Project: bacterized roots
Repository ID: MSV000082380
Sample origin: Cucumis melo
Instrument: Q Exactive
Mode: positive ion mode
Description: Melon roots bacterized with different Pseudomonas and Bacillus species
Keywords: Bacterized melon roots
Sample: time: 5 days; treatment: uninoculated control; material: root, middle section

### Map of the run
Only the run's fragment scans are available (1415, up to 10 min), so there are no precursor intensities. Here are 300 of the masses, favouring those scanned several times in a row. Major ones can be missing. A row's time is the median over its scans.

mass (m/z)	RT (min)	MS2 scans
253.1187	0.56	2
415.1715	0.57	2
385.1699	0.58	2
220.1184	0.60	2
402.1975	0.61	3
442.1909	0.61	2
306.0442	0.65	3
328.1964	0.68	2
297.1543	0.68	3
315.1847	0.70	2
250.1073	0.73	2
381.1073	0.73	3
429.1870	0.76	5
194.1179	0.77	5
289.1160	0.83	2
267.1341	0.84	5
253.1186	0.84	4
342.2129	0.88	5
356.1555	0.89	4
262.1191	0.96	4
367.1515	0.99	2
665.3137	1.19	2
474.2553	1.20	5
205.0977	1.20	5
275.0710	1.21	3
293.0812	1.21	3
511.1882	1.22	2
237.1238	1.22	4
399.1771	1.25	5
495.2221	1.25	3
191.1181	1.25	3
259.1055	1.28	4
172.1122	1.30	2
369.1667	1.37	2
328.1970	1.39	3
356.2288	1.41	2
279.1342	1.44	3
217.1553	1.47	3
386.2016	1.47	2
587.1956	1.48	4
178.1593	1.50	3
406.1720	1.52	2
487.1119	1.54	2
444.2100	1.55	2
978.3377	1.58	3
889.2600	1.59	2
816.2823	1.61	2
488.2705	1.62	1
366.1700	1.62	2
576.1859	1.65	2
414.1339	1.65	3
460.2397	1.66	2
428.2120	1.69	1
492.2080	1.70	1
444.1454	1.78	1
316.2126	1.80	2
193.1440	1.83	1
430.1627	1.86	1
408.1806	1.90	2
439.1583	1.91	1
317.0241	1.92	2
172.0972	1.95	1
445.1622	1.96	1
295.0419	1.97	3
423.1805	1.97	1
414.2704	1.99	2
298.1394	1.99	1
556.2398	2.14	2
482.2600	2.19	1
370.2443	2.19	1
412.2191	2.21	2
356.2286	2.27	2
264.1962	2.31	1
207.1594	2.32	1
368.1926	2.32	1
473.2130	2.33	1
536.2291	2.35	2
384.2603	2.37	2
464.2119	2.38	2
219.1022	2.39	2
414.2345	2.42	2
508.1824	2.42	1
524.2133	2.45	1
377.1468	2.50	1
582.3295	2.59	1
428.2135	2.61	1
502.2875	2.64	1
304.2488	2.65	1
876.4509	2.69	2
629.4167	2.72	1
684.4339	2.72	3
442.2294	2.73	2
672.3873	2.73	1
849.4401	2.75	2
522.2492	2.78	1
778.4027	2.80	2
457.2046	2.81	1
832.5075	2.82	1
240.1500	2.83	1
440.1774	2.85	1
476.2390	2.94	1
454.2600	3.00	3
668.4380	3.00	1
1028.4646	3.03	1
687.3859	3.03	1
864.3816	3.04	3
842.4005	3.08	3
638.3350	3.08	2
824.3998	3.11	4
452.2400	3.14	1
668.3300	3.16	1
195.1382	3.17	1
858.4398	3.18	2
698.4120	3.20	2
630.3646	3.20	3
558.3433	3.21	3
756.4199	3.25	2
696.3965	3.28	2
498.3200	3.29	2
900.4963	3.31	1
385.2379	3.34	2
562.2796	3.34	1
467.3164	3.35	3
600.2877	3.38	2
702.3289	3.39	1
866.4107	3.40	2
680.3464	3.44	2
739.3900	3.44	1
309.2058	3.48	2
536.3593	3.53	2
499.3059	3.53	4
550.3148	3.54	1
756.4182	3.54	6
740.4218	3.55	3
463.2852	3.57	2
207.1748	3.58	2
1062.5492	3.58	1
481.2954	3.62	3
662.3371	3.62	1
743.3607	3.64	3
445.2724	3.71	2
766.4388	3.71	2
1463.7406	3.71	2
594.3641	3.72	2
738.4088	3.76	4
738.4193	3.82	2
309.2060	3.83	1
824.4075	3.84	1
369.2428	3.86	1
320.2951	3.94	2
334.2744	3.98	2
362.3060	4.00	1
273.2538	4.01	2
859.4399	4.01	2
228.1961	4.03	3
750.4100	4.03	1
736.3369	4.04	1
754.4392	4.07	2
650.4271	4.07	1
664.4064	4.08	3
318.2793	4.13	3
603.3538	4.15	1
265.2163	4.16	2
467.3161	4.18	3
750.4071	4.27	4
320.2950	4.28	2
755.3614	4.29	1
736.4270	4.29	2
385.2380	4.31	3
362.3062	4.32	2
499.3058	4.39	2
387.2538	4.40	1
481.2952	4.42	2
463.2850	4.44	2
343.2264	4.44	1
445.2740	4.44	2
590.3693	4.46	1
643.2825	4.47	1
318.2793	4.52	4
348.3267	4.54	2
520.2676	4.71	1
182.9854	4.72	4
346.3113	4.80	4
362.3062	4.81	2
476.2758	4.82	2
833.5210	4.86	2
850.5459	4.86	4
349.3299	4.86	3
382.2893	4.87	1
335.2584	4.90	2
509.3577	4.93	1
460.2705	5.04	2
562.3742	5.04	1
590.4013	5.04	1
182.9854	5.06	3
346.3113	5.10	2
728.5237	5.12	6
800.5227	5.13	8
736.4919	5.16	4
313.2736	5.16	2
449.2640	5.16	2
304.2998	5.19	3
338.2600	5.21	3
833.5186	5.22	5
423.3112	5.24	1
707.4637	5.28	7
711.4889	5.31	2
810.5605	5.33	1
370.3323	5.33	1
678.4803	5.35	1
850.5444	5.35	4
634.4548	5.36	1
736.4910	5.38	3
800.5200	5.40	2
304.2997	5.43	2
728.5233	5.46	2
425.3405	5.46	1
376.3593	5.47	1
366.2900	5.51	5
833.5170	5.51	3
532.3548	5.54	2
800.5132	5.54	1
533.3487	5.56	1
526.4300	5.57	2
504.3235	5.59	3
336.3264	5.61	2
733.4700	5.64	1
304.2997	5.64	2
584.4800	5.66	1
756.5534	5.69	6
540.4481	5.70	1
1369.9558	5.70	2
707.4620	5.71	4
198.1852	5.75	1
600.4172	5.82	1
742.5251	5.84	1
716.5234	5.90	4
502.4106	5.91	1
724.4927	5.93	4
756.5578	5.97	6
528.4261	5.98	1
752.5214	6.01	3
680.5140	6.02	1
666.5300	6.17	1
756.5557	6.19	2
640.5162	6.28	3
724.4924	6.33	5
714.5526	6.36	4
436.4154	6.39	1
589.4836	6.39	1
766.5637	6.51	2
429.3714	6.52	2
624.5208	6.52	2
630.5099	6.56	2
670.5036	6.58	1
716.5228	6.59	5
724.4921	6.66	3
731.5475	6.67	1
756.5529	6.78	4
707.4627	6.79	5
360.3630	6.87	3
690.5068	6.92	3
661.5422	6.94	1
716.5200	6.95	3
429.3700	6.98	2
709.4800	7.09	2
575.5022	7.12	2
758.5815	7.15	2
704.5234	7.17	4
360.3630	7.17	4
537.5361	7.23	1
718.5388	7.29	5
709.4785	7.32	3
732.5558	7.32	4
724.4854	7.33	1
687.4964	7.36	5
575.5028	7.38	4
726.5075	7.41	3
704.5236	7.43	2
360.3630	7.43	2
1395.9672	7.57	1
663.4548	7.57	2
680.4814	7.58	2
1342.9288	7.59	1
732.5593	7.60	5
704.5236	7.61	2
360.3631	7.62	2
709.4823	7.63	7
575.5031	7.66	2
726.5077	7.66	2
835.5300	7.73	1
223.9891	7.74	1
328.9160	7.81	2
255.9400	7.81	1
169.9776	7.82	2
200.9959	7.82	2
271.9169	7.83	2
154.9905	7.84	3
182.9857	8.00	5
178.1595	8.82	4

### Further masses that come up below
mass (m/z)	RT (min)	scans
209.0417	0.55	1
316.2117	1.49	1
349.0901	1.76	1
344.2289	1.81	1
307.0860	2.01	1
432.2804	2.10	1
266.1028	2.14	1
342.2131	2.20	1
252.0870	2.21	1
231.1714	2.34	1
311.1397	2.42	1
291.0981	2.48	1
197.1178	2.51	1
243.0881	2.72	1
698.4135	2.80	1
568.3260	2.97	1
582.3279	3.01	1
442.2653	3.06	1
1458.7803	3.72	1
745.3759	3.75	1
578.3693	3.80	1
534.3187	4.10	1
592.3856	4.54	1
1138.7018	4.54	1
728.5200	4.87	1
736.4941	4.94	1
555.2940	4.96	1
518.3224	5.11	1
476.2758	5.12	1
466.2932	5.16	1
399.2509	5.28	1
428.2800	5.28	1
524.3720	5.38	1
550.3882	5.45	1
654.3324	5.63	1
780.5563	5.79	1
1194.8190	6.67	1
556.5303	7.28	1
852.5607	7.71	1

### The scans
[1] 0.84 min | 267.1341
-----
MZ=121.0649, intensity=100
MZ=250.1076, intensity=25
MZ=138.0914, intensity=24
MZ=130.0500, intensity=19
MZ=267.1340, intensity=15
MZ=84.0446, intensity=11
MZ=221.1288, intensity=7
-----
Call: [M+H]+ of C13H18N2O4, probably gamma-glutamyltyramine, NC(CCC(=O)NCCc1ccc(O)cc1)C(=O)O. Class: Carboxylic acids and derivatives.
Peak assignments: 84.0446 C4H6NO+; 121.0649 C8H9O+ (*CCc1ccc(O)cc1); 130.0500 C5H8NO3+ (*C(=O)CCC(N)C(=O)O); 138.0914 C8H12NO+ (*NCCc1ccc(O)cc1); 221.1288 C12H17N2O2+; 250.1076 C13H16NO4+; 267.1340 C13H19N2O4+ precursor
Candidates for C13H18N2O4 [M+H]+, with the chance of each: 72% gamma-glutamyltyramine, NC(CCC(=O)NCCc1ccc(O)cc1)C(=O)O; 3% NC(=O)CCC(NCCc1ccc(O)cc1)C(=O)O; 25% none of these

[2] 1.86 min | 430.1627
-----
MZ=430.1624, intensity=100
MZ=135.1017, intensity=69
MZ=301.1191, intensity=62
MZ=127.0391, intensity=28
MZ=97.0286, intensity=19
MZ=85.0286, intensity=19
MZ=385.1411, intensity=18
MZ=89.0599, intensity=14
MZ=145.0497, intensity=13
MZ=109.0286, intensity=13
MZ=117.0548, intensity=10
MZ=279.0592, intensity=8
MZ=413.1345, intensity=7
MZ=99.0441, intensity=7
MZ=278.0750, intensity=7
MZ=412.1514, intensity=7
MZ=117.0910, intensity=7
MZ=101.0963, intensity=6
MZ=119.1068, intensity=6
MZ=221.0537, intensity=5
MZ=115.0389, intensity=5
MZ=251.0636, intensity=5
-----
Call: Tentatively CCCCCC(O)SCC(NC(=O)CCC(N)C(=O)O)C(=O)NCC(=O)O or a related isomer (C16H29N3O7S, [M+Na]+). Class: Carboxylic acids and derivatives.
Peak assignments: 85.0286 C4H5O2+; 89.0599 C4H9O2+; 97.0286 C5H5O2+; 99.0441 C5H7O2+; 101.0963 C6H13O+; 109.0286 C6H5O2+; 115.0389 C5H7O3+; 117.0548 C5H9O3+; 117.0910 C6H13O2+; 119.1068 C6H15O2+; 127.0391 C6H7O3+; 135.1017 C6H15O3+; 145.0497 C6H9O4+; 221.0537 C8H10N2NaO4+; 251.0636 C9H12N2NaO5+; 301.1191 C11H22N2NaO4S+; 385.1411 C15H26N2NaO6S+; 412.1514 C16H27N3NaO6S+; 413.1345 C16H26N2NaO7S+; 430.1624 C16H29N3NaO7S+ precursor

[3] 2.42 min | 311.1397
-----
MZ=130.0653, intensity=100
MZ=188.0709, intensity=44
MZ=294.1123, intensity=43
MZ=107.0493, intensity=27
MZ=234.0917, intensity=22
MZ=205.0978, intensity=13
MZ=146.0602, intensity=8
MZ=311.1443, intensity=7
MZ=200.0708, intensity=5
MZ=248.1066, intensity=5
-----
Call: Tentatively O=C(O)C(Cc1c[nH]c2ccccc12)NCc1ccc(O)cc1 or a related isomer (C18H18N2O3, [M+H]+).
Peak assignments: 107.0493 C7H7O+; 130.0653 C9H8N+; 146.0602 C9H8NO+; 188.0709 C11H10NO2+; 200.0708 C12H10NO2+; 205.0978 C11H13N2O2+; 234.0917 C16H12NO+; 248.1066 C17H14NO+; 294.1123 C18H16NO3+
Candidates for C18H18N2O3 [M+H]+, with the chance of each: 31% O=C(O)C(Cc1c[nH]c2ccccc12)NCc1ccc(O)cc1; 69% none of these

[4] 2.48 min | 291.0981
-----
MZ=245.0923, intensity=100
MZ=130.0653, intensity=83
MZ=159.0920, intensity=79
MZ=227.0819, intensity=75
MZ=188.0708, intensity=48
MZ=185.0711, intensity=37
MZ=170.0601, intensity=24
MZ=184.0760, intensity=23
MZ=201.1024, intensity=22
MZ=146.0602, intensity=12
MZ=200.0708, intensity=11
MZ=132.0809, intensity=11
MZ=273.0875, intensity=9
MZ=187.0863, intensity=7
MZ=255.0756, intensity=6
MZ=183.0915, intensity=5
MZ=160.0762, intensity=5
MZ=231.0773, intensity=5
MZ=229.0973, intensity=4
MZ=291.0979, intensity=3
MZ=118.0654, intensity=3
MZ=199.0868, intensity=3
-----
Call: [M+H]+ of C14H14N2O5; best candidate, uncertain: Malonyltryptophan, O=C(O)CC(=O)NC(Cc1c[nH]c2ccccc12)C(=O)O. Class: Carboxylic acids and derivatives.
Peak assignments: 130.0653 C9H8N+; 132.0809 C9H10N+; 146.0602 C9H8NO+; 159.0920 C10H11N2+; 160.0762 C10H10NO+; 170.0601 C11H8NO+; 183.0915 C12H11N2+; 184.0760 C12H10NO+; 185.0711 C11H9N2O+; 187.0863 C11H11N2O+; 188.0708 C11H10NO2+; 200.0708 C12H10NO2+; 201.1024 C12H13N2O+; 227.0819 C13H11N2O2+; 229.0973 C13H13N2O2+; 231.0773 C12H11N2O3+; 245.0923 C13H13N2O3+; 255.0756 C14H11N2O3+; 273.0875 C14H13N2O4+; 291.0979 C14H15N2O5+ precursor
Candidates for C14H14N2O5 [M+H]+, with the chance of each: 68% Malonyltryptophan, O=C(O)CC(=O)NC(Cc1c[nH]c2ccccc12)C(=O)O; 32% none of these

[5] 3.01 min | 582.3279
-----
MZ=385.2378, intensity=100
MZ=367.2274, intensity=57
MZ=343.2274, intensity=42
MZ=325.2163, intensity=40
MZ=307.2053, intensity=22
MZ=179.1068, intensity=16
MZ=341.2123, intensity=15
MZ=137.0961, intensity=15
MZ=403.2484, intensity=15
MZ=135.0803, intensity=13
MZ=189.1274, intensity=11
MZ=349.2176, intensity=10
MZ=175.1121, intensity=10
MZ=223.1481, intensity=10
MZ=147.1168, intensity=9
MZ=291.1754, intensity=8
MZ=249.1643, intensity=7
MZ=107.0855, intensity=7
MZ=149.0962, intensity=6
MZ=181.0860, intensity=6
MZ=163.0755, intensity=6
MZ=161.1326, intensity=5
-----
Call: Tentatively CC(=O)C1C(O)CC2(C)C3CC=C4C(CC(OC5OC(CO)C(O)C(O)C5O)C(=O)C4(C)C)C3(C)C(=O)CC12C or a related isomer (C30H44O10, [M+NH4]+). Class: Steroids and steroid derivatives.
Peak assignments: 107.0855 C8H11+; 135.0803 C9H11O+; 137.0961 C9H13O+; 147.1168 C11H15+; 149.0962 C10H13O+; 161.1326 C12H17+; 163.0755 C10H11O2+; 175.1121 C12H15O+; 179.1068 C11H15O2+; 181.0860 C10H13O3+; 189.1274 C13H17O+; 223.1481 C17H19+; 249.1643 C19H21+; 291.1754 C21H23O+; 307.2053 C22H27O+; 325.2163 C22H29O2+; 341.2123 C22H29O3+; 343.2274 C22H31O3+; 385.2378 C24H33O4+; 403.2484 C24H35O5+
Candidates for C30H44O10 [M+NH4]+, with the chance of each: 39% CC(=O)C1C(O)CC2(C)C3CC=C4C(CC(OC5OC(CO)C(O)C(O)C5O)C(=O)C4(C)C)C3(C)C(=O)CC12C; 61% none of these

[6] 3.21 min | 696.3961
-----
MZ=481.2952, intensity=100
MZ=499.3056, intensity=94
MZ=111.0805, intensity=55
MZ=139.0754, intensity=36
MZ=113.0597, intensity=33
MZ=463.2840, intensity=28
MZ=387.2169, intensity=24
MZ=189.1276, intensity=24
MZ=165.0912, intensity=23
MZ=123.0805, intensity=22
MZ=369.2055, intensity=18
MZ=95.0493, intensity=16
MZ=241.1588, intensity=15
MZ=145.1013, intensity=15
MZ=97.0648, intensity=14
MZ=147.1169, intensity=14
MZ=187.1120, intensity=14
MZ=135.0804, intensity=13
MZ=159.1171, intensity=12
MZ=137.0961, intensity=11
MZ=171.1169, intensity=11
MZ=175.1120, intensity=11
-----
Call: Formula C36H54O12, ion [M+NH4]+. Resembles arvenin III (CC(C)(O)C=CC(=O)C(C)(O)C1C(O)CC2(C)C3CC=C4C(CC(OC5OC(CO)C(O)C(O)C5O)C(=O)C4(C)C)C3(C)C(=O)CC12C) but not peak for peak; possibly an isomer. (Lipids and lipid-like molecules > Steroids and steroid derivatives).
Peak assignments: 95.0493 C6H7O+; 97.0648 C6H9O+; 111.0805 C7H11O+; 113.0597 C6H9O2+; 123.0805 C8H11O+; 135.0804 C9H11O+; 137.0961 C9H13O+; 139.0754 C8H11O2+; 145.1013 C11H13+; 147.1169 C11H15+; 159.1171 C12H15+; 171.1169 C13H15+; 175.1120 C12H15O+; 187.1120 C13H15O+; 189.1276 C13H17O+; 241.1588 C17H21O+; 369.2055 C23H29O4+; 387.2169 C23H31O5+; 499.3056 C30H43O6+

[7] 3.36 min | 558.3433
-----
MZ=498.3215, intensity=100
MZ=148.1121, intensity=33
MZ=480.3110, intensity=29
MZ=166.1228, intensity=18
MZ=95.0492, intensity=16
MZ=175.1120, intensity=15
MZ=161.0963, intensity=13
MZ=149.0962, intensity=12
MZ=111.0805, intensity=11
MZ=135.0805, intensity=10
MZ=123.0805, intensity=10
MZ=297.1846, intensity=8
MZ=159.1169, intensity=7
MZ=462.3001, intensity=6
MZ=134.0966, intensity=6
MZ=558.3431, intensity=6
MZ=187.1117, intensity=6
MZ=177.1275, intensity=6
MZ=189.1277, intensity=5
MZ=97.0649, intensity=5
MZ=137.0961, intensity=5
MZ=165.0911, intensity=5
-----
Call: [M+H]+ of C32H47NO7, probably CC(=O)OC(C)(C)C=CC(=O)C(C)(O)C1C(O)CC2(C)C3CC=C4C(CC(N)C(=O)C4(C)C)C3(C)C(=O)CC12C. Class: Steroids and steroid derivatives.
Peak assignments: 95.0492 C6H7O+; 97.0649 C6H9O+; 111.0805 C7H11O+; 123.0805 C8H11O+; 134.0966 C9H12N+; 135.0805 C9H11O+; 137.0961 C9H13O+; 148.1121 C10H14N+; 149.0962 C10H13O+; 159.1169 C12H15+; 161.0963 C11H13O+; 165.0911 C10H13O2+; 166.1228 C10H16NO+; 175.1120 C12H15O+; 177.1275 C12H17O+; 187.1117 C13H15O+; 189.1277 C13H17O+; 297.1846 C20H25O2+; 462.3001 C30H40NO3+; 480.3110 C30H42NO4+; 498.3215 C30H44NO5+; 558.3431 C32H48NO7+ precursor
Candidates for C32H47NO7 [M+H]+, with the chance of each: 71% CC(=O)OC(C)(C)C=CC(=O)C(C)(O)C1C(O)CC2(C)C3CC=C4C(CC(N)C(=O)C4(C)C)C3(C)C(=O)CC12C; 29% none of these

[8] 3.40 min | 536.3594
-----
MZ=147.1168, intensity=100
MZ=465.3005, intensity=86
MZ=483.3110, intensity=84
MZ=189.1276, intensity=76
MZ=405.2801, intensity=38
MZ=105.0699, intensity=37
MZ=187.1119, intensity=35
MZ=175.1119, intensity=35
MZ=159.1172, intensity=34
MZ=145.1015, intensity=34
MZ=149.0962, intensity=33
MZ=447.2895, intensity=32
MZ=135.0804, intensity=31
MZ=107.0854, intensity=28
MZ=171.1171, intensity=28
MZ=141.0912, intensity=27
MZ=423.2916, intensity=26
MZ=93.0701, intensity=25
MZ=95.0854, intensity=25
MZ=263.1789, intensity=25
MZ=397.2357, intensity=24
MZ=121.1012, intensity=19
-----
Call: [M+NH4]+ of C30H46O7; best candidate, uncertain: Cucurbitacin R, CC(C)(O)CCC(=O)C(C)(O)C1C(O)CC2(C)C3CC=C4C(CC(O)C(=O)C4(C)C)C3(C)C(=O)CC12C.
Peak assignments: 93.0701 C7H9+; 95.0854 C7H11+; 105.0699 C8H9+; 107.0854 C8H11+; 121.1012 C9H13+; 135.0804 C9H11O+; 141.0912 C8H13O2+; 145.1015 C11H13+; 147.1168 C11H15+; 149.0962 C10H13O+; 159.1172 C12H15+; 171.1171 C13H15+; 175.1119 C12H15O+; 187.1119 C13H15O+; 189.1276 C13H17O+; 263.1789 C20H23+; 405.2801 C28H37O2+; 423.2916 C28H39O3+; 447.2895 C30H39O3+; 465.3005 C30H41O4+; 483.3110 C30H43O5+
Candidates for C30H46O7 [M+NH4]+, with the chance of each: 56% Cucurbitacin R, CC(C)(O)CCC(=O)C(C)(O)C1C(O)CC2(C)C3CC=C4C(CC(O)C(=O)C4(C)C)C3(C)C(=O)CC12C; 44% none of these

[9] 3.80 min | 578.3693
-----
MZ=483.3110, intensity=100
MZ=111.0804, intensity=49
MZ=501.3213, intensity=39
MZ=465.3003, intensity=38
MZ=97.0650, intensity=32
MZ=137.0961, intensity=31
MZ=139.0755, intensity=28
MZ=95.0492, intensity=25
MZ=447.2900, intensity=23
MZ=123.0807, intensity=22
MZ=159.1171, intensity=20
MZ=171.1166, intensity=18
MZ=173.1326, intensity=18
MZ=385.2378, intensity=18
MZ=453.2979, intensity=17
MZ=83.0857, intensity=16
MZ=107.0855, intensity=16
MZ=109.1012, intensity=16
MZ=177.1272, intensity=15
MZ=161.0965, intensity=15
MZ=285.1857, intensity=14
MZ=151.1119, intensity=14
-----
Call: [M+NH4]+ of C32H48O8. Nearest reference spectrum Cucurbitacin q1, CC(=O)OC(C)(C)C=CC(=O)C(C)(O)C1C(O)CC2(C)C3CC=C4C(CC(O)C(O)C4(C)C)C3(C)C(=O)CC12C; the fit is partial, so an isomer is as likely. Compound class: Lipids and lipid-like molecules > Steroids and steroid derivatives.
Peak assignments: 95.0492 C6H7O+; 97.0650 C6H9O+; 107.0855 C8H11+; 109.1012 C8H13+; 111.0804 C7H11O+; 123.0807 C8H11O+; 137.0961 C9H13O+; 139.0755 C8H11O2+; 151.1119 C10H15O+; 159.1171 C12H15+; 161.0965 C11H13O+; 171.1166 C13H15+; 173.1326 C13H17+; 447.2900 C30H39O3+; 465.3003 C30H41O4+; 483.3110 C30H43O5+; 501.3213 C30H45O6+

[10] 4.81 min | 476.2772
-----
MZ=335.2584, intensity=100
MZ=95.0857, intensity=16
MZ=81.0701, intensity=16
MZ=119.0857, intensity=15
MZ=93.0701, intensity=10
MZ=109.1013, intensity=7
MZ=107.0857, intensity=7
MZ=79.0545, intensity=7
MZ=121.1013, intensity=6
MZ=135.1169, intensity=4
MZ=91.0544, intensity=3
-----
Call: Lipid: LPE 18:3 (C23H42NO7P, [M+H]+).
Peak assignments: 79.0545 C6H7+; 81.0701 C6H9+; 93.0701 C7H9+; 95.0857 C7H11+; 107.0857 C8H11+; 109.1013 C8H13+; 119.0857 C9H11+; 121.1013 C9H13+; 135.1169 C10H15+; 335.2584 C21H35O3+

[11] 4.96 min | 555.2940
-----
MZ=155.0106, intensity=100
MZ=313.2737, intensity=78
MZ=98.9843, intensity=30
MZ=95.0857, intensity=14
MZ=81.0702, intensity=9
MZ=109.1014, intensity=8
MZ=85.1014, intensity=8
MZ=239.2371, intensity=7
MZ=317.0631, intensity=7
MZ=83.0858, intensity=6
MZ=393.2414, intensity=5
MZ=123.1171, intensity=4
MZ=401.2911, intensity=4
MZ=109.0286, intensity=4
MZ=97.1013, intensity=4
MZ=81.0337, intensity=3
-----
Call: Likely the lipid LPI 16:0 (C25H49O12P, [M+H-H2O]+).
Peak assignments: 81.0702 C6H9+; 83.0858 C6H11+; 85.1014 C6H13+; 95.0857 C7H11+; 98.9843 H4O4P+; 109.1014 C8H13+; 123.1171 C9H15+; 155.0106 C3H8O5P+; 239.2371 C16H31O+; 313.2737 C19H37O3+; 317.0631 C9H18O10P+; 393.2414 C19H38O6P+; 401.2911 C22H41O6+

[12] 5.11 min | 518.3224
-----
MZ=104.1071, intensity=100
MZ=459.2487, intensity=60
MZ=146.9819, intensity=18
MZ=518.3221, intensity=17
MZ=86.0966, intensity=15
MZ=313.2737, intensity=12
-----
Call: [M+Na]+ of LPC 16:0, C24H50NO7P; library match, given at the level the spectrum supports. (lysophosphatidylcholine).
Peak assignments: 86.0966 C5H12N+; 104.1071 C5H14NO+; 146.9819 C2H5NaO4P+; 313.2737 C19H37O3+; 459.2487 C21H41NaO7P+; 518.3221 C24H50NNaO7P+ precursor

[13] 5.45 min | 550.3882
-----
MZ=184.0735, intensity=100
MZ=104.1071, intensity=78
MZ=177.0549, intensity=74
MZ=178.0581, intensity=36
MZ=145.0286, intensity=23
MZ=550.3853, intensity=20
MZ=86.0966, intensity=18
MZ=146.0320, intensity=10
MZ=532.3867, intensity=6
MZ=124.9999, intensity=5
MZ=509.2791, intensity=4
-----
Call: lysophosphatidylcholine; LPC 20:1; C28H56NO7P; [M+H]+.
Peak assignments: 86.0966 C5H12N+; 104.1071 C5H14NO+; 124.9999 C2H6O4P+; 145.0286 C9H5O2+; 177.0549 C10H9O3+; 184.0735 C5H15NO4P+; 550.3853 C28H57NO7P+ precursor

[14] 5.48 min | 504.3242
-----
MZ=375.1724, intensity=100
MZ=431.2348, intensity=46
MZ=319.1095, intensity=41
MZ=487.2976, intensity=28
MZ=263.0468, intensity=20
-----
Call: [M+NH4]+ of C29H43O4P; best candidate, uncertain: CC(C)(C)c1cc2c(c(C(C)(C)C)c1)OP(=O)(O)Oc1c(cc(C(C)(C)C)cc1C(C)(C)C)C2.
Peak assignments: 263.0468 C13H12O4P+; 319.1095 C17H20O4P+; 375.1724 C21H28O4P+; 431.2348 C25H36O4P+; 487.2976 C29H44O4P+
Candidates for C29H43O4P [M+NH4]+, with the chance of each: 63% CC(C)(C)c1cc2c(c(C(C)(C)C)c1)OP(=O)(O)Oc1c(cc(C(C)(C)C)cc1C(C)(C)C)C2; 37% none of these

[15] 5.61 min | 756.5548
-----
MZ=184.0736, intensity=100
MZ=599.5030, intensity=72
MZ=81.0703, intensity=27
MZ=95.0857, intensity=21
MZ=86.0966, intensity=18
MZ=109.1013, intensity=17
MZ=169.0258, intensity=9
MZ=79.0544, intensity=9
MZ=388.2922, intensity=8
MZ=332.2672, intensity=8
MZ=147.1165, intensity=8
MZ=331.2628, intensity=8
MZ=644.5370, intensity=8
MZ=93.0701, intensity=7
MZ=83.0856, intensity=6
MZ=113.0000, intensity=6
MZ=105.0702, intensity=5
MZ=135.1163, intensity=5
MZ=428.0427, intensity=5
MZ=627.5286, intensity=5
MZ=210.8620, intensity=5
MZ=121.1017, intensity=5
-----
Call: [M+H]+ of PC 34:3, C42H78NO8P (rule-based lipid annotation).
Peak assignments: 79.0544 C6H7+; 81.0703 C6H9+; 83.0856 C6H11+; 86.0966 C5H12N+; 93.0701 C7H9+; 95.0857 C7H11+; 105.0702 C8H9+; 109.1013 C8H13+; 113.0000 CH6O4P+; 121.1017 C9H13+; 135.1163 C10H15+; 147.1165 C11H15+; 169.0258 C4H10O5P+; 184.0736 C5H15NO4P+; 331.2628 C22H35O2+; 599.5030 C39H67O4+; 644.5370 C37H75NO5P+

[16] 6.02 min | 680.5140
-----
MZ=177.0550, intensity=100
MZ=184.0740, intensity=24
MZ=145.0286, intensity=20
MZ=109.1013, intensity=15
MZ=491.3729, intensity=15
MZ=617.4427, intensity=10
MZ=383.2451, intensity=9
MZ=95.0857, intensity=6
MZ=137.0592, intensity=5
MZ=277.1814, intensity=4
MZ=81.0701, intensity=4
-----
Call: Tentatively COc1cc(C=CC(=O)OCCCCCCCCCCCCCCCCCCCCCCCCCC(=O)OCC(O)CO)ccc1O or a related isomer (C39H66O8, [M+NH4]+). Class: Cinnamic acids and derivatives.
Peak assignments: 95.0857 C7H11+; 109.1013 C8H13+; 137.0592 C8H9O2+; 145.0286 C9H5O2+; 177.0550 C10H9O3+; 491.3729 C30H51O5+; 617.4427 C37H61O7+

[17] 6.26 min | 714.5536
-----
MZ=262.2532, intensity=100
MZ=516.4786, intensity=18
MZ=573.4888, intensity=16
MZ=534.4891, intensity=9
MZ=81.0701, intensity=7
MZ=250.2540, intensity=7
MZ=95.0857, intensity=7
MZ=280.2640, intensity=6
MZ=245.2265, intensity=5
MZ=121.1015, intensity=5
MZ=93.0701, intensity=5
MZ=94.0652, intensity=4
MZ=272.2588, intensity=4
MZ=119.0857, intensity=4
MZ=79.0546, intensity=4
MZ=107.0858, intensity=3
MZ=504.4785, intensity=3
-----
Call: Tentatively the lipid HexCer 34:2;O3 (C40H75NO9, [M+H]+).
Peak assignments: 81.0701 C6H9+; 93.0701 C7H9+; 94.0652 C6H8N+; 95.0857 C7H11+; 121.1015 C9H13+; 245.2265 C18H29+; 250.2540 C17H32N+; 262.2532 C18H32N+; 280.2640 C18H34NO+; 516.4786 C34H62NO2+; 534.4891 C34H64NO3+; 573.4888 C37H65O4+

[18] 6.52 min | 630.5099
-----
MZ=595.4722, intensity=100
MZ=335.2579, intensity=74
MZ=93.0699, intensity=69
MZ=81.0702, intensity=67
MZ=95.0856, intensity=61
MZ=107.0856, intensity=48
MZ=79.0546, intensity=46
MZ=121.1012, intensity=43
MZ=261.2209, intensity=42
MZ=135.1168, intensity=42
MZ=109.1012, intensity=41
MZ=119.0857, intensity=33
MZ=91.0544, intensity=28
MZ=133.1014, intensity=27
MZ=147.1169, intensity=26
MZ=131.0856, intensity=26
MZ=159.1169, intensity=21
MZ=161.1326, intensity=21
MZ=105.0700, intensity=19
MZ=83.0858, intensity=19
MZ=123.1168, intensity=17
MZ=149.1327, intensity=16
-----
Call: diacylglycerol; DG 18:3_18:3; C39H64O5; [M+NH4]+.
Peak assignments: 79.0546 C6H7+; 81.0702 C6H9+; 83.0858 C6H11+; 91.0544 C7H7+; 93.0699 C7H9+; 95.0856 C7H11+; 105.0700 C8H9+; 107.0856 C8H11+; 109.1012 C8H13+; 119.0857 C9H11+; 121.1012 C9H13+; 123.1168 C9H15+; 131.0856 C10H11+; 133.1014 C10H13+; 135.1168 C10H15+; 147.1169 C11H15+; 149.1327 C11H17+; 159.1169 C12H15+; 161.1326 C12H17+; 261.2209 C18H29O+; 335.2579 C21H35O3+; 595.4722 C39H63O4+

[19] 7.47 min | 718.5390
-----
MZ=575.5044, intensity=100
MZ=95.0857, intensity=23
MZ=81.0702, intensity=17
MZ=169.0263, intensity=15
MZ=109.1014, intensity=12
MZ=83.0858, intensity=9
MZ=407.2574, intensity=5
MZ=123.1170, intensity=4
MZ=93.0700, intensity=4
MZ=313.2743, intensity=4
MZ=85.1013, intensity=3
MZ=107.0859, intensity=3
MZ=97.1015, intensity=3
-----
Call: Tentatively 1-palmitoyl-2-linoleoyl-glycero-3-phosphoethanol, CCCCCC=CCC=CCCCCCCCC(=O)OC(COC(=O)CCCCCCCCCCCCCCC)COP(=O)(O)OCC or a related isomer (C39H73O8P, [M+NH4]+). Class: Glycerophospholipids.
Peak assignments: 81.0702 C6H9+; 83.0858 C6H11+; 95.0857 C7H11+; 109.1014 C8H13+; 169.0263 C4H10O5P+; 407.2574 C20H40O6P+; 575.5044 C37H67O4+

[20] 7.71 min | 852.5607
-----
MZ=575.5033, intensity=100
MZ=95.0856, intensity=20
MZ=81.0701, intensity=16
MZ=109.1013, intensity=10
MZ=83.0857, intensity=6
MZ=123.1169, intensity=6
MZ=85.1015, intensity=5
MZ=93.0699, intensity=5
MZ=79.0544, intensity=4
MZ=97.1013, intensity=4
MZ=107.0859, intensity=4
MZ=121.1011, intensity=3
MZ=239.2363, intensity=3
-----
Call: phosphatidylinositol; PI 34:2; C43H79O13P; [M+NH4]+.
Peak assignments: 79.0544 C6H7+; 81.0701 C6H9+; 83.0857 C6H11+; 85.1015 C6H13+; 93.0699 C7H9+; 95.0856 C7H11+; 109.1013 C8H13+; 123.1169 C9H15+; 575.5033 C37H67O4+

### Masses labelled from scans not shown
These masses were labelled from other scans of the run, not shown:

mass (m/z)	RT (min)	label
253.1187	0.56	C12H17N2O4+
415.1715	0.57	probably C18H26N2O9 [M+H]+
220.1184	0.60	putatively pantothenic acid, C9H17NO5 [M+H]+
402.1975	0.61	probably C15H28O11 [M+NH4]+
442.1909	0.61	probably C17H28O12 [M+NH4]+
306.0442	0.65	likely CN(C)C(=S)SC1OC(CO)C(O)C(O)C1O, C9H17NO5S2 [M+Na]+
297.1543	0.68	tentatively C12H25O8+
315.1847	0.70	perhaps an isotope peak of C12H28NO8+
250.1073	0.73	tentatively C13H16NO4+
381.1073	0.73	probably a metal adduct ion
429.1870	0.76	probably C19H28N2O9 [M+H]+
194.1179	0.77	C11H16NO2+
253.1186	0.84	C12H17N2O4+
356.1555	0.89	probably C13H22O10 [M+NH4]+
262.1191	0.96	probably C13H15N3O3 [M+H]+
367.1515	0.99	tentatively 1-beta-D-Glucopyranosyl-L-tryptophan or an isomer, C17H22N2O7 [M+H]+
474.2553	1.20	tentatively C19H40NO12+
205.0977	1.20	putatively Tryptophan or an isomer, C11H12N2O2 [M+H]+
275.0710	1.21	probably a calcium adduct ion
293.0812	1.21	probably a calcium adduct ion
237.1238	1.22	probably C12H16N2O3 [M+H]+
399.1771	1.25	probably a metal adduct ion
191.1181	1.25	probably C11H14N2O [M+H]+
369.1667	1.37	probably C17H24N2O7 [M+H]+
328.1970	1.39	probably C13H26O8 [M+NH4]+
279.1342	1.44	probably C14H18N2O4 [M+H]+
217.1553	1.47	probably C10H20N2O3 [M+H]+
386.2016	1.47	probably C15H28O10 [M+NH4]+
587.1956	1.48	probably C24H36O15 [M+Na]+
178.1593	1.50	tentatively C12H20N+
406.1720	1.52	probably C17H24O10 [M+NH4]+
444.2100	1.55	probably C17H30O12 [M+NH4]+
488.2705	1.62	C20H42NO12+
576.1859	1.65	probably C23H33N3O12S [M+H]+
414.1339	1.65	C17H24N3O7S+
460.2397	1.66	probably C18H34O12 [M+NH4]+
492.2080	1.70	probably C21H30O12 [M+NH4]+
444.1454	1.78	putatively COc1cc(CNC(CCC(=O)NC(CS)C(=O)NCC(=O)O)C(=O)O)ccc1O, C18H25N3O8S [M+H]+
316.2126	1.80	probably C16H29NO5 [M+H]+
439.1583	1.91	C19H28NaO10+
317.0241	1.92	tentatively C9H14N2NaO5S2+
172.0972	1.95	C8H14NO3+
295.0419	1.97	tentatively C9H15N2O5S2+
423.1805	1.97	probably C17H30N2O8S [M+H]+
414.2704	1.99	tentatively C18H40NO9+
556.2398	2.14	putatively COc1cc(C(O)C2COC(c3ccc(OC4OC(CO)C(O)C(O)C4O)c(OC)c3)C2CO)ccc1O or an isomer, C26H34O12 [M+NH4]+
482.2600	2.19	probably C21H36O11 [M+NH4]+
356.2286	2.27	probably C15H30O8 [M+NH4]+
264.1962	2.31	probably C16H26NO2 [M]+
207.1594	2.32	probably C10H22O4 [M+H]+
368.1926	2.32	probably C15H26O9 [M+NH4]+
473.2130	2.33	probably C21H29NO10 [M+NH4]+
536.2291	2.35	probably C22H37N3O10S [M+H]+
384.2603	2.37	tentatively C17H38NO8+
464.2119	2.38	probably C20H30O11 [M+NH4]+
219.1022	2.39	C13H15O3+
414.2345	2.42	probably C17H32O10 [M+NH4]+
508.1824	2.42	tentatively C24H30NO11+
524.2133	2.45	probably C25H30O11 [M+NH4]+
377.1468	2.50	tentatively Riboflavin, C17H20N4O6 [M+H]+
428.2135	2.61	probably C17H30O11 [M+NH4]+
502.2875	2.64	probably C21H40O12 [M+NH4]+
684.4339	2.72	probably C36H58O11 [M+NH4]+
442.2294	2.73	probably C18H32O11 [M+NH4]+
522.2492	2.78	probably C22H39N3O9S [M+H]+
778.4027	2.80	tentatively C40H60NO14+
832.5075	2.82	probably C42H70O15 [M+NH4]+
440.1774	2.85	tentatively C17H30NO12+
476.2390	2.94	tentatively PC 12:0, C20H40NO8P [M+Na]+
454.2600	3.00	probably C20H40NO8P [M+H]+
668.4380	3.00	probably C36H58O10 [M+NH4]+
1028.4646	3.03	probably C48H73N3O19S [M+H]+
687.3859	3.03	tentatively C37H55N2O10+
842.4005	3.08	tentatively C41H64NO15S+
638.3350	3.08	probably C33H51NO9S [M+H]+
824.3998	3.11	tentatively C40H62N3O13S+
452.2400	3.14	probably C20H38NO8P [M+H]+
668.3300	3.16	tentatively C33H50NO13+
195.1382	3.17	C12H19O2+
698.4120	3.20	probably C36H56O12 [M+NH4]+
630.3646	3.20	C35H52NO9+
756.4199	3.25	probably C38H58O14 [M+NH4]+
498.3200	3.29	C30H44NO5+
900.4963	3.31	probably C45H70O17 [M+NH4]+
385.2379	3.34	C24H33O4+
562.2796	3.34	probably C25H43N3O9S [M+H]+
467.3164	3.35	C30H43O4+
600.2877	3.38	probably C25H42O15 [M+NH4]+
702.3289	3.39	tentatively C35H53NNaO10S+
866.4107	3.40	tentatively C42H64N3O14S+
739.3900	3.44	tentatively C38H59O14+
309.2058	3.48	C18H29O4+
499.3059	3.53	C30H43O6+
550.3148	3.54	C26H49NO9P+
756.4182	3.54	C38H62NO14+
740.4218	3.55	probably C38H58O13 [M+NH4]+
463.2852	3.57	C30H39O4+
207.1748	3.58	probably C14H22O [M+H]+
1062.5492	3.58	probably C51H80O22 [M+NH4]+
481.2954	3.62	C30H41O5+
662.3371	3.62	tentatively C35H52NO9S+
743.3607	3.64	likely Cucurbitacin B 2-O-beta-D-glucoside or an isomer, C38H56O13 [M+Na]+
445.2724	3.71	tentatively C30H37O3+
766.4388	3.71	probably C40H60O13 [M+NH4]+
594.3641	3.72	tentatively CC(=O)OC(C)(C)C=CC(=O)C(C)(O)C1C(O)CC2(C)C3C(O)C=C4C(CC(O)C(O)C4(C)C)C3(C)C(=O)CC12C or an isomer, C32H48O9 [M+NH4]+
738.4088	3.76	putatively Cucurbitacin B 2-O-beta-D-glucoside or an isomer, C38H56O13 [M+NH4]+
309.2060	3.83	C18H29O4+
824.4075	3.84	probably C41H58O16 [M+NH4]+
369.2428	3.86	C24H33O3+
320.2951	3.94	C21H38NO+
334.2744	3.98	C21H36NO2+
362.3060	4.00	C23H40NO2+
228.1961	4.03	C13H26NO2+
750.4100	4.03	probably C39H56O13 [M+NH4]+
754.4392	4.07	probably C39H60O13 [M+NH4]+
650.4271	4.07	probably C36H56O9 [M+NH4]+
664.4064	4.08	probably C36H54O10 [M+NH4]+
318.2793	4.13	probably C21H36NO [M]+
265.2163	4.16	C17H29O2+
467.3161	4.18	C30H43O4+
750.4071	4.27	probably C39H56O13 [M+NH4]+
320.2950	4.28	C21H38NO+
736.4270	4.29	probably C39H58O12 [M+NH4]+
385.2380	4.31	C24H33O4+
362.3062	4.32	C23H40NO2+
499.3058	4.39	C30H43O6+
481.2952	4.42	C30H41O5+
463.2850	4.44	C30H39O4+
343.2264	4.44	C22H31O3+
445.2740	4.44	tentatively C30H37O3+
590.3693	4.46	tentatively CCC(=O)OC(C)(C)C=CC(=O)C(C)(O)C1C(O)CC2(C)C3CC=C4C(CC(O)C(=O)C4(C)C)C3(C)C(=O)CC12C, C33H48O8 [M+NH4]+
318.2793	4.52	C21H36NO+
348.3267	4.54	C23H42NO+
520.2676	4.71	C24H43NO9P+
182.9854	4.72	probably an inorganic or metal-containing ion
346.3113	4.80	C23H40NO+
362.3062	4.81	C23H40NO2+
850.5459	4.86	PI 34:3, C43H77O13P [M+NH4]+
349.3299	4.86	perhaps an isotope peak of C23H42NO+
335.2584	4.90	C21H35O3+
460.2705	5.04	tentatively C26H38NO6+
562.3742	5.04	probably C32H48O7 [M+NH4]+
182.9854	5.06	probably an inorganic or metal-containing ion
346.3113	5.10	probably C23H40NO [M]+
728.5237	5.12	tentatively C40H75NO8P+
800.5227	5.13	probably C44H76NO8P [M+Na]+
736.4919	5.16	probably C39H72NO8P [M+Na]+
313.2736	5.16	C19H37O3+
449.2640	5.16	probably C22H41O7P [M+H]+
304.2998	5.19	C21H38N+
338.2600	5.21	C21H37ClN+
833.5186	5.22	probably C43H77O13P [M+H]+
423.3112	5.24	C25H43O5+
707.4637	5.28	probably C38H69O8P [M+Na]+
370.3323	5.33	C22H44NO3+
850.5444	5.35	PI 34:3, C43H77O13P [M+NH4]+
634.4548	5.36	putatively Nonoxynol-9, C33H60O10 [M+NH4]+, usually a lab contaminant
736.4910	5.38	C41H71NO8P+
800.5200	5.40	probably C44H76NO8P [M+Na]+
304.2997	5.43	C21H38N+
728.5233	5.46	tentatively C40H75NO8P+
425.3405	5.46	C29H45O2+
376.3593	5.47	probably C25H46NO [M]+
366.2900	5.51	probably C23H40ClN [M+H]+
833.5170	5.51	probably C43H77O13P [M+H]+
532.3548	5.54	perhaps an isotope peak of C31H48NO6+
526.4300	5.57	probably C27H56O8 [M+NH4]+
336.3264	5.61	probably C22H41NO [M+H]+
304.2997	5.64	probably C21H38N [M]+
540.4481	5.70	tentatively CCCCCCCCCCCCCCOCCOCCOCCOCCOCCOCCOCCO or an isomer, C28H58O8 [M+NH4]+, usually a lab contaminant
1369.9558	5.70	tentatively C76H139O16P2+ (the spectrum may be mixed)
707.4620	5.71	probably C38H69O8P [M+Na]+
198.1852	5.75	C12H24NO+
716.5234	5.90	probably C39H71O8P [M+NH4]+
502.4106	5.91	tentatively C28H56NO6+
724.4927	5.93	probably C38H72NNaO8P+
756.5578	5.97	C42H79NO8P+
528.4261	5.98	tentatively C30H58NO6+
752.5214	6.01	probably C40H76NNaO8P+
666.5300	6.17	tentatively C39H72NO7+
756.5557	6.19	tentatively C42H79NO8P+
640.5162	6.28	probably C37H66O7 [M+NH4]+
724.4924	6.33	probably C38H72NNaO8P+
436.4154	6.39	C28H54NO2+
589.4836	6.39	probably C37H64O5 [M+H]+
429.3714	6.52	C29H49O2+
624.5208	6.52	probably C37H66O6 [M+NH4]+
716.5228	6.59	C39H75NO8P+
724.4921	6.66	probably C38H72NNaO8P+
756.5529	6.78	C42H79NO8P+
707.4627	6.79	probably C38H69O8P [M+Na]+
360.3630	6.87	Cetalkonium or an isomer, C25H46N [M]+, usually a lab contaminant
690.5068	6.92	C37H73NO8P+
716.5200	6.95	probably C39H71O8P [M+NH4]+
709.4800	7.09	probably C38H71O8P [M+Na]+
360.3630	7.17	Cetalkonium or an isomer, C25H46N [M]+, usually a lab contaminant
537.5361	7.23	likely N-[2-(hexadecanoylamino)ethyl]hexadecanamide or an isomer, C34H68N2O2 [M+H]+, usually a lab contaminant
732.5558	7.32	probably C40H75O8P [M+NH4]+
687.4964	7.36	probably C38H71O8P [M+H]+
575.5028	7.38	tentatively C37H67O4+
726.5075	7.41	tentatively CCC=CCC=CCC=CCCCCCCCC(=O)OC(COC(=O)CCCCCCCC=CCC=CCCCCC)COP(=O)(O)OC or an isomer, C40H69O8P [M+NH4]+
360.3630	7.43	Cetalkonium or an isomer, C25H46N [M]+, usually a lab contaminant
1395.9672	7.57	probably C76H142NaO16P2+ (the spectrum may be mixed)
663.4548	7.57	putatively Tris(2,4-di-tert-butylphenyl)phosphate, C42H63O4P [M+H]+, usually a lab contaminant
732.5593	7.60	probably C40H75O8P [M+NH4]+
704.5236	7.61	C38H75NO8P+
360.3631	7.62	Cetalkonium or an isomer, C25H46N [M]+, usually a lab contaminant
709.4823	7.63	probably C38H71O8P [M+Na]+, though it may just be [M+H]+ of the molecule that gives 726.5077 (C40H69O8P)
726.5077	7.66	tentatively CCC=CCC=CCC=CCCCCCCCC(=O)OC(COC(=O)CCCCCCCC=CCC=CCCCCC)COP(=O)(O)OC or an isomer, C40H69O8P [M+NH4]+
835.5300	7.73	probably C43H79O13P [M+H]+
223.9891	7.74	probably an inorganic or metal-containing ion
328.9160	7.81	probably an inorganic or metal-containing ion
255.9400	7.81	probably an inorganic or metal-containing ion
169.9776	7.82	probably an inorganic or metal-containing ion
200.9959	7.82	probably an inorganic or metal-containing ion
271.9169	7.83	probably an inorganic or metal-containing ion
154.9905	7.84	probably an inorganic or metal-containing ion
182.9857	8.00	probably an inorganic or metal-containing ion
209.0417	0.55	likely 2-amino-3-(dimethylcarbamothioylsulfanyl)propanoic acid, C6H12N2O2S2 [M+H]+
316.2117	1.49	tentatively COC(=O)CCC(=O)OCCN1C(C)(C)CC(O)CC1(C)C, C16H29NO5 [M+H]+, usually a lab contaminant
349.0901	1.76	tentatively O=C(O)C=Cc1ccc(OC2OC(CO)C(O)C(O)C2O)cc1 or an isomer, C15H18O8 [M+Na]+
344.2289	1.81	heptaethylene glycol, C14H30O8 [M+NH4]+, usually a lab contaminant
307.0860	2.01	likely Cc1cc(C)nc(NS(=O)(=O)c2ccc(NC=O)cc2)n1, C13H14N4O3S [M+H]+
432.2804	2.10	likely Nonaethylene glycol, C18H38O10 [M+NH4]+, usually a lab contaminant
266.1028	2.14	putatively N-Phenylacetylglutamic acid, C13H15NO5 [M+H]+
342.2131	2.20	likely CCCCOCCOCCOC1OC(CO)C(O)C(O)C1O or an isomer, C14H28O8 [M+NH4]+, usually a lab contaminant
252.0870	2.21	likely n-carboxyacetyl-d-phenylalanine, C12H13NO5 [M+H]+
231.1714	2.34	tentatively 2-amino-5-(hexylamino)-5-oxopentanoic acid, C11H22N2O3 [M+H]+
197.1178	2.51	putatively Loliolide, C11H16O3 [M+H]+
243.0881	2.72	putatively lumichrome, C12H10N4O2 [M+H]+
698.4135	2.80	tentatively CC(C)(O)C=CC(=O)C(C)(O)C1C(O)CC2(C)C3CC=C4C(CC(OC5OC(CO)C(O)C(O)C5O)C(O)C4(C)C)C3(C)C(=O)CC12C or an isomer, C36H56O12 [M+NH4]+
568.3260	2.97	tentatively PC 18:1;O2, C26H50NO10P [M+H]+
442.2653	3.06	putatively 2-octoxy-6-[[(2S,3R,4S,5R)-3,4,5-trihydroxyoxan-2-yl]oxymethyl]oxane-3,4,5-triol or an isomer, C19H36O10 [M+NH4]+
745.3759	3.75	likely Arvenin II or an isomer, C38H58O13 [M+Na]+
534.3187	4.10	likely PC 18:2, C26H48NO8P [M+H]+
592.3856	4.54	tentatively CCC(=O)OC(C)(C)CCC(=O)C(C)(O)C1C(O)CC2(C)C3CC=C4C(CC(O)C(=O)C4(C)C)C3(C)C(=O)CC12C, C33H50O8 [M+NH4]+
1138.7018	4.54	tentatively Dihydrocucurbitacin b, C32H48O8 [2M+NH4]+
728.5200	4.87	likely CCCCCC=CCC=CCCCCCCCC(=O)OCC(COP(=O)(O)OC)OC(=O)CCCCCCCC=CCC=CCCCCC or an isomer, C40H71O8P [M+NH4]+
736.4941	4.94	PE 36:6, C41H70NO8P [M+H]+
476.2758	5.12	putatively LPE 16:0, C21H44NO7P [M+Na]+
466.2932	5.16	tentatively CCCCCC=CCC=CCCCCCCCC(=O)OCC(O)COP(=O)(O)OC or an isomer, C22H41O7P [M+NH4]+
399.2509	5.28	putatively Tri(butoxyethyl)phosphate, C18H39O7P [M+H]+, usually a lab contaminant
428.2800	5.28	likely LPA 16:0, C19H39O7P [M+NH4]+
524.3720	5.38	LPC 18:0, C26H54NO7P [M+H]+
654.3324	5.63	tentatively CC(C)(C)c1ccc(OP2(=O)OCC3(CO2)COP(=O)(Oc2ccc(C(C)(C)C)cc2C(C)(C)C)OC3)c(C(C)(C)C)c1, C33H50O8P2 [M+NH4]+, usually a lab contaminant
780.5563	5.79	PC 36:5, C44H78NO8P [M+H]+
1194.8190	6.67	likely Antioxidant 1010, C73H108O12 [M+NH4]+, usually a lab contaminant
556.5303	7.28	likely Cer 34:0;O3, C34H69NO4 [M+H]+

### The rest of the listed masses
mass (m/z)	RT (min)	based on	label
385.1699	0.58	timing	probably [M+H]+ of the molecule that gives 402.1975 (C15H28O11)
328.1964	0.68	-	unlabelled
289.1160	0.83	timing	probably [M+Na]+ of the molecule that gives 267.1341 (likely gamma-glutamyltyramine)
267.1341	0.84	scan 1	likely gamma-glutamyltyramine, C13H18N2O4 [M+H]+
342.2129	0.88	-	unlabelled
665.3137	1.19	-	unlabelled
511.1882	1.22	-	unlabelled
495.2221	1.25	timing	probably [2M+Na]+ of the molecule that gives 237.1238 (C12H16N2O3)
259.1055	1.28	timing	probably [M+Na]+ of the molecule that gives 237.1238 (C12H16N2O3)
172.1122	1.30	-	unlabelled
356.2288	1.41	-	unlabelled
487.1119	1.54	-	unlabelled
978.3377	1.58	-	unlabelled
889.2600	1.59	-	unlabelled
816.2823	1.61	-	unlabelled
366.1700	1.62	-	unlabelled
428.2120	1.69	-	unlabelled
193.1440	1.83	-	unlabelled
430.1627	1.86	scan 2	tentatively CCCCCC(O)SCC(NC(=O)CCC(N)C(=O)O)C(=O)NCC(=O)O or an isomer, C16H29N3O7S [M+Na]+
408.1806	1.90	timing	probably [M+H]+ of the molecule that gives 430.1627 (C16H29N3O7S)
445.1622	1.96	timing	probably [M+Na]+ of the molecule that gives 423.1805 (C17H30N2O8S)
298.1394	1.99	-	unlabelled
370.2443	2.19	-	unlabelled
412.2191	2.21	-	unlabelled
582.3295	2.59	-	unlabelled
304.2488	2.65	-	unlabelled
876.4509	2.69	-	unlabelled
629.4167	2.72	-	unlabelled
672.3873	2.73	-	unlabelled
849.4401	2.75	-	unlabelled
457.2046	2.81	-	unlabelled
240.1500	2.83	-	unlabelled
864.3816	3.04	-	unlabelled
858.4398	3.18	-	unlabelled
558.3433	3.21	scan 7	likely CC(=O)OC(C)(C)C=CC(=O)C(C)(O)C1C(O)CC2(C)C3CC=C4C(CC(N)C(=O)C4(C)C)C3(C)C(=O)CC12C, C32H47NO7 [M+H]+
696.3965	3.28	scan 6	tentatively arvenin III or an isomer, C36H54O12 [M+NH4]+
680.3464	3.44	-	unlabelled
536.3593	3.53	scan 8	tentatively Cucurbitacin R, C30H46O7 [M+NH4]+
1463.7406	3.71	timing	probably [2M+Na]+ of the molecule that gives 738.4088 (putatively Cucurbitacin B 2-O-beta-D-glucoside or an isomer)
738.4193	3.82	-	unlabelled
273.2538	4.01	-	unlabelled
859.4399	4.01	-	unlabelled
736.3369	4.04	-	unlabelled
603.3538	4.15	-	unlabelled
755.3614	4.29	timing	probably [M+Na]+ of the molecule that gives 750.4071 (C39H56O13)
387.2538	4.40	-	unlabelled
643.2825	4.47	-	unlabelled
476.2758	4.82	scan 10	LPE 18:3, C23H42NO7P [M+H]+
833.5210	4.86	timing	probably [M+H]+ of the molecule that gives 850.5459 (PI 34:3)
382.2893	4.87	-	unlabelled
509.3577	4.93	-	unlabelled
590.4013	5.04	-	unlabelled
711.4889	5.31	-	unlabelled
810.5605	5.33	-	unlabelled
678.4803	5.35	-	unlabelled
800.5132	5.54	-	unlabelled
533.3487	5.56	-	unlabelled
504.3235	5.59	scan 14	tentatively CC(C)(C)c1cc2c(c(C(C)(C)C)c1)OP(=O)(O)Oc1c(cc(C(C)(C)C)cc1C(C)(C)C)C2, C29H43O4P [M+NH4]+, usually a lab contaminant
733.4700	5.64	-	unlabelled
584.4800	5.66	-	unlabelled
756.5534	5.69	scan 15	PC 34:3, C42H78NO8P [M+H]+
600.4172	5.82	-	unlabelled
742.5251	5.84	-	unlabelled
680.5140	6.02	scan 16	tentatively COc1cc(C=CC(=O)OCCCCCCCCCCCCCCCCCCCCCCCCCC(=O)OCC(O)CO)ccc1O or an isomer, C39H66O8 [M+NH4]+
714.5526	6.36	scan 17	tentatively HexCer 34:2;O3, C40H75NO9 [M+H]+
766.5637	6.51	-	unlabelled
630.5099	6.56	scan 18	DG 18:3_18:3, C39H64O5 [M+NH4]+
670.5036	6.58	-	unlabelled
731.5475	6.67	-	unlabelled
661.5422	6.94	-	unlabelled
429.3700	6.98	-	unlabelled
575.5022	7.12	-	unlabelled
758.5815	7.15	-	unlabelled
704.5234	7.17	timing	probably [M+NH4]+ of the molecule that gives 709.4800 (C38H71O8P)
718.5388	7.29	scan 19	tentatively 1-palmitoyl-2-linoleoyl-glycero-3-phosphoethanol or an isomer, C39H73O8P [M+NH4]+
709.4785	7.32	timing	probably [M+Na]+ of the molecule that gives 687.4964 (C38H71O8P)
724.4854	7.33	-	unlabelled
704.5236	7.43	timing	probably [M+NH4]+ of the molecule that gives 687.4964 (C38H71O8P)
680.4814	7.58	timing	probably [M+NH4]+ of the molecule that gives 663.4548 (putatively Tris(2,4-di-tert-butylphenyl)phosphate), usually a lab contaminant
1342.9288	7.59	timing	probably [2M+NH4]+ of the molecule that gives 663.4548 (putatively Tris(2,4-di-tert-butylphenyl)phosphate), usually a lab contaminant
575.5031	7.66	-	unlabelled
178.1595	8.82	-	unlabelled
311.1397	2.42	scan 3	tentatively O=C(O)C(Cc1c[nH]c2ccccc12)NCc1ccc(O)cc1 or an isomer, C18H18N2O3 [M+H]+
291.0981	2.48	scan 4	tentatively Malonyltryptophan, C14H14N2O5 [M+H]+
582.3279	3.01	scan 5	tentatively CC(=O)C1C(O)CC2(C)C3CC=C4C(CC(OC5OC(CO)C(O)C(O)C5O)C(=O)C4(C)C)C3(C)C(=O)CC12C or an isomer, C30H44O10 [M+NH4]+
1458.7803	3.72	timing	probably [2M+NH4]+ of the molecule that gives 738.4088 (putatively Cucurbitacin B 2-O-beta-D-glucoside or an isomer)
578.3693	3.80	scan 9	tentatively Cucurbitacin q1 or an isomer, C32H48O8 [M+NH4]+
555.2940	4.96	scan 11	likely LPI 16:0, C25H49O12P [M+H-H2O]+
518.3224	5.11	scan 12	putatively LPC 16:0, C24H50NO7P [M+Na]+
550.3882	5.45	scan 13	LPC 20:1, C28H56NO7P [M+H]+
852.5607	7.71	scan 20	PI 34:2, C43H79O13P [M+NH4]+

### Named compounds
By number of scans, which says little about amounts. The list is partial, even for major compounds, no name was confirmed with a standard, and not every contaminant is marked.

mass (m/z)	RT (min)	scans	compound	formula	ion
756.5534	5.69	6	PC 34:3	C42H78NO8P	[M+H]+
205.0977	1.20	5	putatively Tryptophan or an isomer	C11H12N2O2	[M+H]+
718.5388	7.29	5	tentatively 1-palmitoyl-2-linoleoyl-glycero-3-phosphoethanol or an isomer	C39H73O8P	[M+NH4]+
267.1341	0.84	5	likely gamma-glutamyltyramine	C13H18N2O4	[M+H]+
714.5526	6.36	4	tentatively HexCer 34:2;O3	C40H75NO9	[M+H]+
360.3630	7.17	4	Cetalkonium or an isomer, usually a lab contaminant	C25H46N	[M]+
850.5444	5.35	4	PI 34:3	C43H77O13P	[M+NH4]+
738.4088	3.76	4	putatively Cucurbitacin B 2-O-beta-D-glucoside or an isomer	C38H56O13	[M+NH4]+
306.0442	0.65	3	likely CN(C)C(=S)SC1OC(CO)C(O)C(O)C1O	C9H17NO5S2	[M+Na]+
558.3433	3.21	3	likely CC(=O)OC(C)(C)C=CC(=O)C(C)(O)C1C(O)CC2(C)C3CC=C4C(CC(N)C(=O)C4(C)C)C3(C)C(=O)CC12C	C32H47NO7	[M+H]+
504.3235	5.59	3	tentatively CC(C)(C)c1cc2c(c(C(C)(C)C)c1)OP(=O)(O)Oc1c(cc(C(C)(C)C)cc1C(C)(C)C)C2, usually a lab contaminant	C29H43O4P	[M+NH4]+
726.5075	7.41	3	tentatively CCC=CCC=CCC=CCCCCCCCC(=O)OC(COC(=O)CCCCCCCC=CCC=CCCCCC)COP(=O)(O)OC or an isomer	C40H69O8P	[M+NH4]+
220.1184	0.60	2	putatively pantothenic acid	C9H17NO5	[M+H]+
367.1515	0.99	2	tentatively 1-beta-D-Glucopyranosyl-L-tryptophan or an isomer	C17H22N2O7	[M+H]+
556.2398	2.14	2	putatively COc1cc(C(O)C2COC(c3ccc(OC4OC(CO)C(O)C(O)C4O)c(OC)c3)C2CO)ccc1O or an isomer	C26H34O12	[M+NH4]+
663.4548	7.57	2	putatively Tris(2,4-di-tert-butylphenyl)phosphate, usually a lab contaminant	C42H63O4P	[M+H]+
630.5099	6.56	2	DG 18:3_18:3	C39H64O5	[M+NH4]+
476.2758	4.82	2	LPE 18:3	C23H42NO7P	[M+H]+
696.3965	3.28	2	tentatively arvenin III or an isomer	C36H54O12	[M+NH4]+
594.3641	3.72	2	tentatively CC(=O)OC(C)(C)C=CC(=O)C(C)(O)C1C(O)CC2(C)C3C(O)C=C4C(CC(O)C(O)C4(C)C)C3(C)C(=O)CC12C or an isomer	C32H48O9	[M+NH4]+
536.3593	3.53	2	tentatively Cucurbitacin R	C30H46O7	[M+NH4]+
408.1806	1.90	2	tentatively CCCCCC(O)SCC(NC(=O)CCC(N)C(=O)O)C(=O)NCC(=O)O or an isomer	C16H29N3O7S	probably [M+H]+
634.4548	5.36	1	putatively Nonoxynol-9, usually a lab contaminant	C33H60O10	[M+NH4]+
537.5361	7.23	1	likely N-[2-(hexadecanoylamino)ethyl]hexadecanamide or an isomer, usually a lab contaminant	C34H68N2O2	[M+H]+
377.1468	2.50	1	tentatively Riboflavin	C17H20N4O6	[M+H]+
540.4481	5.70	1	tentatively CCCCCCCCCCCCCCOCCOCCOCCOCCOCCOCCOCCO or an isomer, usually a lab contaminant	C28H58O8	[M+NH4]+
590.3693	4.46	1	tentatively CCC(=O)OC(C)(C)C=CC(=O)C(C)(O)C1C(O)CC2(C)C3CC=C4C(CC(O)C(=O)C4(C)C)C3(C)C(=O)CC12C	C33H48O8	[M+NH4]+
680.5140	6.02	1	tentatively COc1cc(C=CC(=O)OCCCCCCCCCCCCCCCCCCCCCCCCCC(=O)OCC(O)CO)ccc1O or an isomer	C39H66O8	[M+NH4]+
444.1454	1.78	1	putatively COc1cc(CNC(CCC(=O)NC(CS)C(=O)NCC(=O)O)C(=O)O)ccc1O	C18H25N3O8S	[M+H]+
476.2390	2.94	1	tentatively PC 12:0	C20H40NO8P	[M+Na]+
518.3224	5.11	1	putatively LPC 16:0	C24H50NO7P	[M+Na]+
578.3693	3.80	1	tentatively Cucurbitacin q1 or an isomer	C32H48O8	[M+NH4]+
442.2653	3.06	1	putatively 2-octoxy-6-[[(2S,3R,4S,5R)-3,4,5-trihydroxyoxan-2-yl]oxymethyl]oxane-3,4,5-triol or an isomer	C19H36O10	[M+NH4]+
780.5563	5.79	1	PC 36:5	C44H78NO8P	[M+H]+
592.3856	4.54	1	tentatively CCC(=O)OC(C)(C)CCC(=O)C(C)(O)C1C(O)CC2(C)C3CC=C4C(CC(O)C(=O)C4(C)C)C3(C)C(=O)CC12C	C33H50O8	[M+NH4]+
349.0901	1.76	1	tentatively O=C(O)C=Cc1ccc(OC2OC(CO)C(O)C(O)C2O)cc1 or an isomer	C15H18O8	[M+Na]+
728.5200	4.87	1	likely CCCCCC=CCC=CCCCCCCCC(=O)OCC(COP(=O)(O)OC)OC(=O)CCCCCCCC=CCC=CCCCCC or an isomer	C40H71O8P	[M+NH4]+
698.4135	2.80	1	tentatively CC(C)(O)C=CC(=O)C(C)(O)C1C(O)CC2(C)C3CC=C4C(CC(OC5OC(CO)C(O)C(O)C5O)C(O)C4(C)C)C3(C)C(=O)CC12C or an isomer	C36H56O12	[M+NH4]+
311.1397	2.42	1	tentatively O=C(O)C(Cc1c[nH]c2ccccc12)NCc1ccc(O)cc1 or an isomer	C18H18N2O3	[M+H]+
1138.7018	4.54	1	tentatively Dihydrocucurbitacin b	C32H48O8	[2M+NH4]+
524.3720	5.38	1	LPC 18:0	C26H54NO7P	[M+H]+
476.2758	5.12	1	putatively LPE 16:0	C21H44NO7P	[M+Na]+
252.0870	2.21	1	likely n-carboxyacetyl-d-phenylalanine	C12H13NO5	[M+H]+
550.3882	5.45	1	LPC 20:1	C28H56NO7P	[M+H]+
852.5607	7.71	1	PI 34:2	C43H79O13P	[M+NH4]+
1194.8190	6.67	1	likely Antioxidant 1010, usually a lab contaminant	C73H108O12	[M+NH4]+
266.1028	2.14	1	putatively N-Phenylacetylglutamic acid	C13H15NO5	[M+H]+
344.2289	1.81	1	heptaethylene glycol, usually a lab contaminant	C14H30O8	[M+NH4]+
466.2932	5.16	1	tentatively CCCCCC=CCC=CCCCCCCCC(=O)OCC(O)COP(=O)(O)OC or an isomer	C22H41O7P	[M+NH4]+
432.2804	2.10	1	likely Nonaethylene glycol, usually a lab contaminant	C18H38O10	[M+NH4]+
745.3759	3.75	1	likely Arvenin II or an isomer	C38H58O13	[M+Na]+
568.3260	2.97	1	tentatively PC 18:1;O2	C26H50NO10P	[M+H]+
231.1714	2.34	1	tentatively 2-amino-5-(hexylamino)-5-oxopentanoic acid	C11H22N2O3	[M+H]+
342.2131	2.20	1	likely CCCCOCCOCCOC1OC(CO)C(O)C(O)C1O or an isomer, usually a lab contaminant	C14H28O8	[M+NH4]+
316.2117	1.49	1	tentatively COC(=O)CCC(=O)OCCN1C(C)(C)CC(O)CC1(C)C, usually a lab contaminant	C16H29NO5	[M+H]+
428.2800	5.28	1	likely LPA 16:0	C19H39O7P	[M+NH4]+
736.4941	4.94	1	PE 36:6	C41H70NO8P	[M+H]+
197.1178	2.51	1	putatively Loliolide	C11H16O3	[M+H]+
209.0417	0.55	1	likely 2-amino-3-(dimethylcarbamothioylsulfanyl)propanoic acid	C6H12N2O2S2	[M+H]+
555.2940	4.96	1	likely LPI 16:0	C25H49O12P	[M+H-H2O]+
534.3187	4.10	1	likely PC 18:2	C26H48NO8P	[M+H]+
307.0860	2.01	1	likely Cc1cc(C)nc(NS(=O)(=O)c2ccc(NC=O)cc2)n1	C13H14N4O3S	[M+H]+
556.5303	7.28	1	likely Cer 34:0;O3	C34H69NO4	[M+H]+
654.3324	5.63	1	tentatively CC(C)(C)c1ccc(OP2(=O)OCC3(CO2)COP(=O)(Oc2ccc(C(C)(C)C)cc2C(C)(C)C)OC3)c(C(C)(C)C)c1, usually a lab contaminant	C33H50O8P2	[M+NH4]+
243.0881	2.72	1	putatively lumichrome	C12H10N4O2	[M+H]+
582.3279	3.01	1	tentatively CC(=O)C1C(O)CC2(C)C3CC=C4C(CC(OC5OC(CO)C(O)C(O)C5O)C(=O)C4(C)C)C3(C)C(=O)CC12C or an isomer	C30H44O10	[M+NH4]+
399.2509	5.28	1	putatively Tri(butoxyethyl)phosphate, usually a lab contaminant	C18H39O7P	[M+H]+
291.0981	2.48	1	tentatively Malonyltryptophan	C14H14N2O5	[M+H]+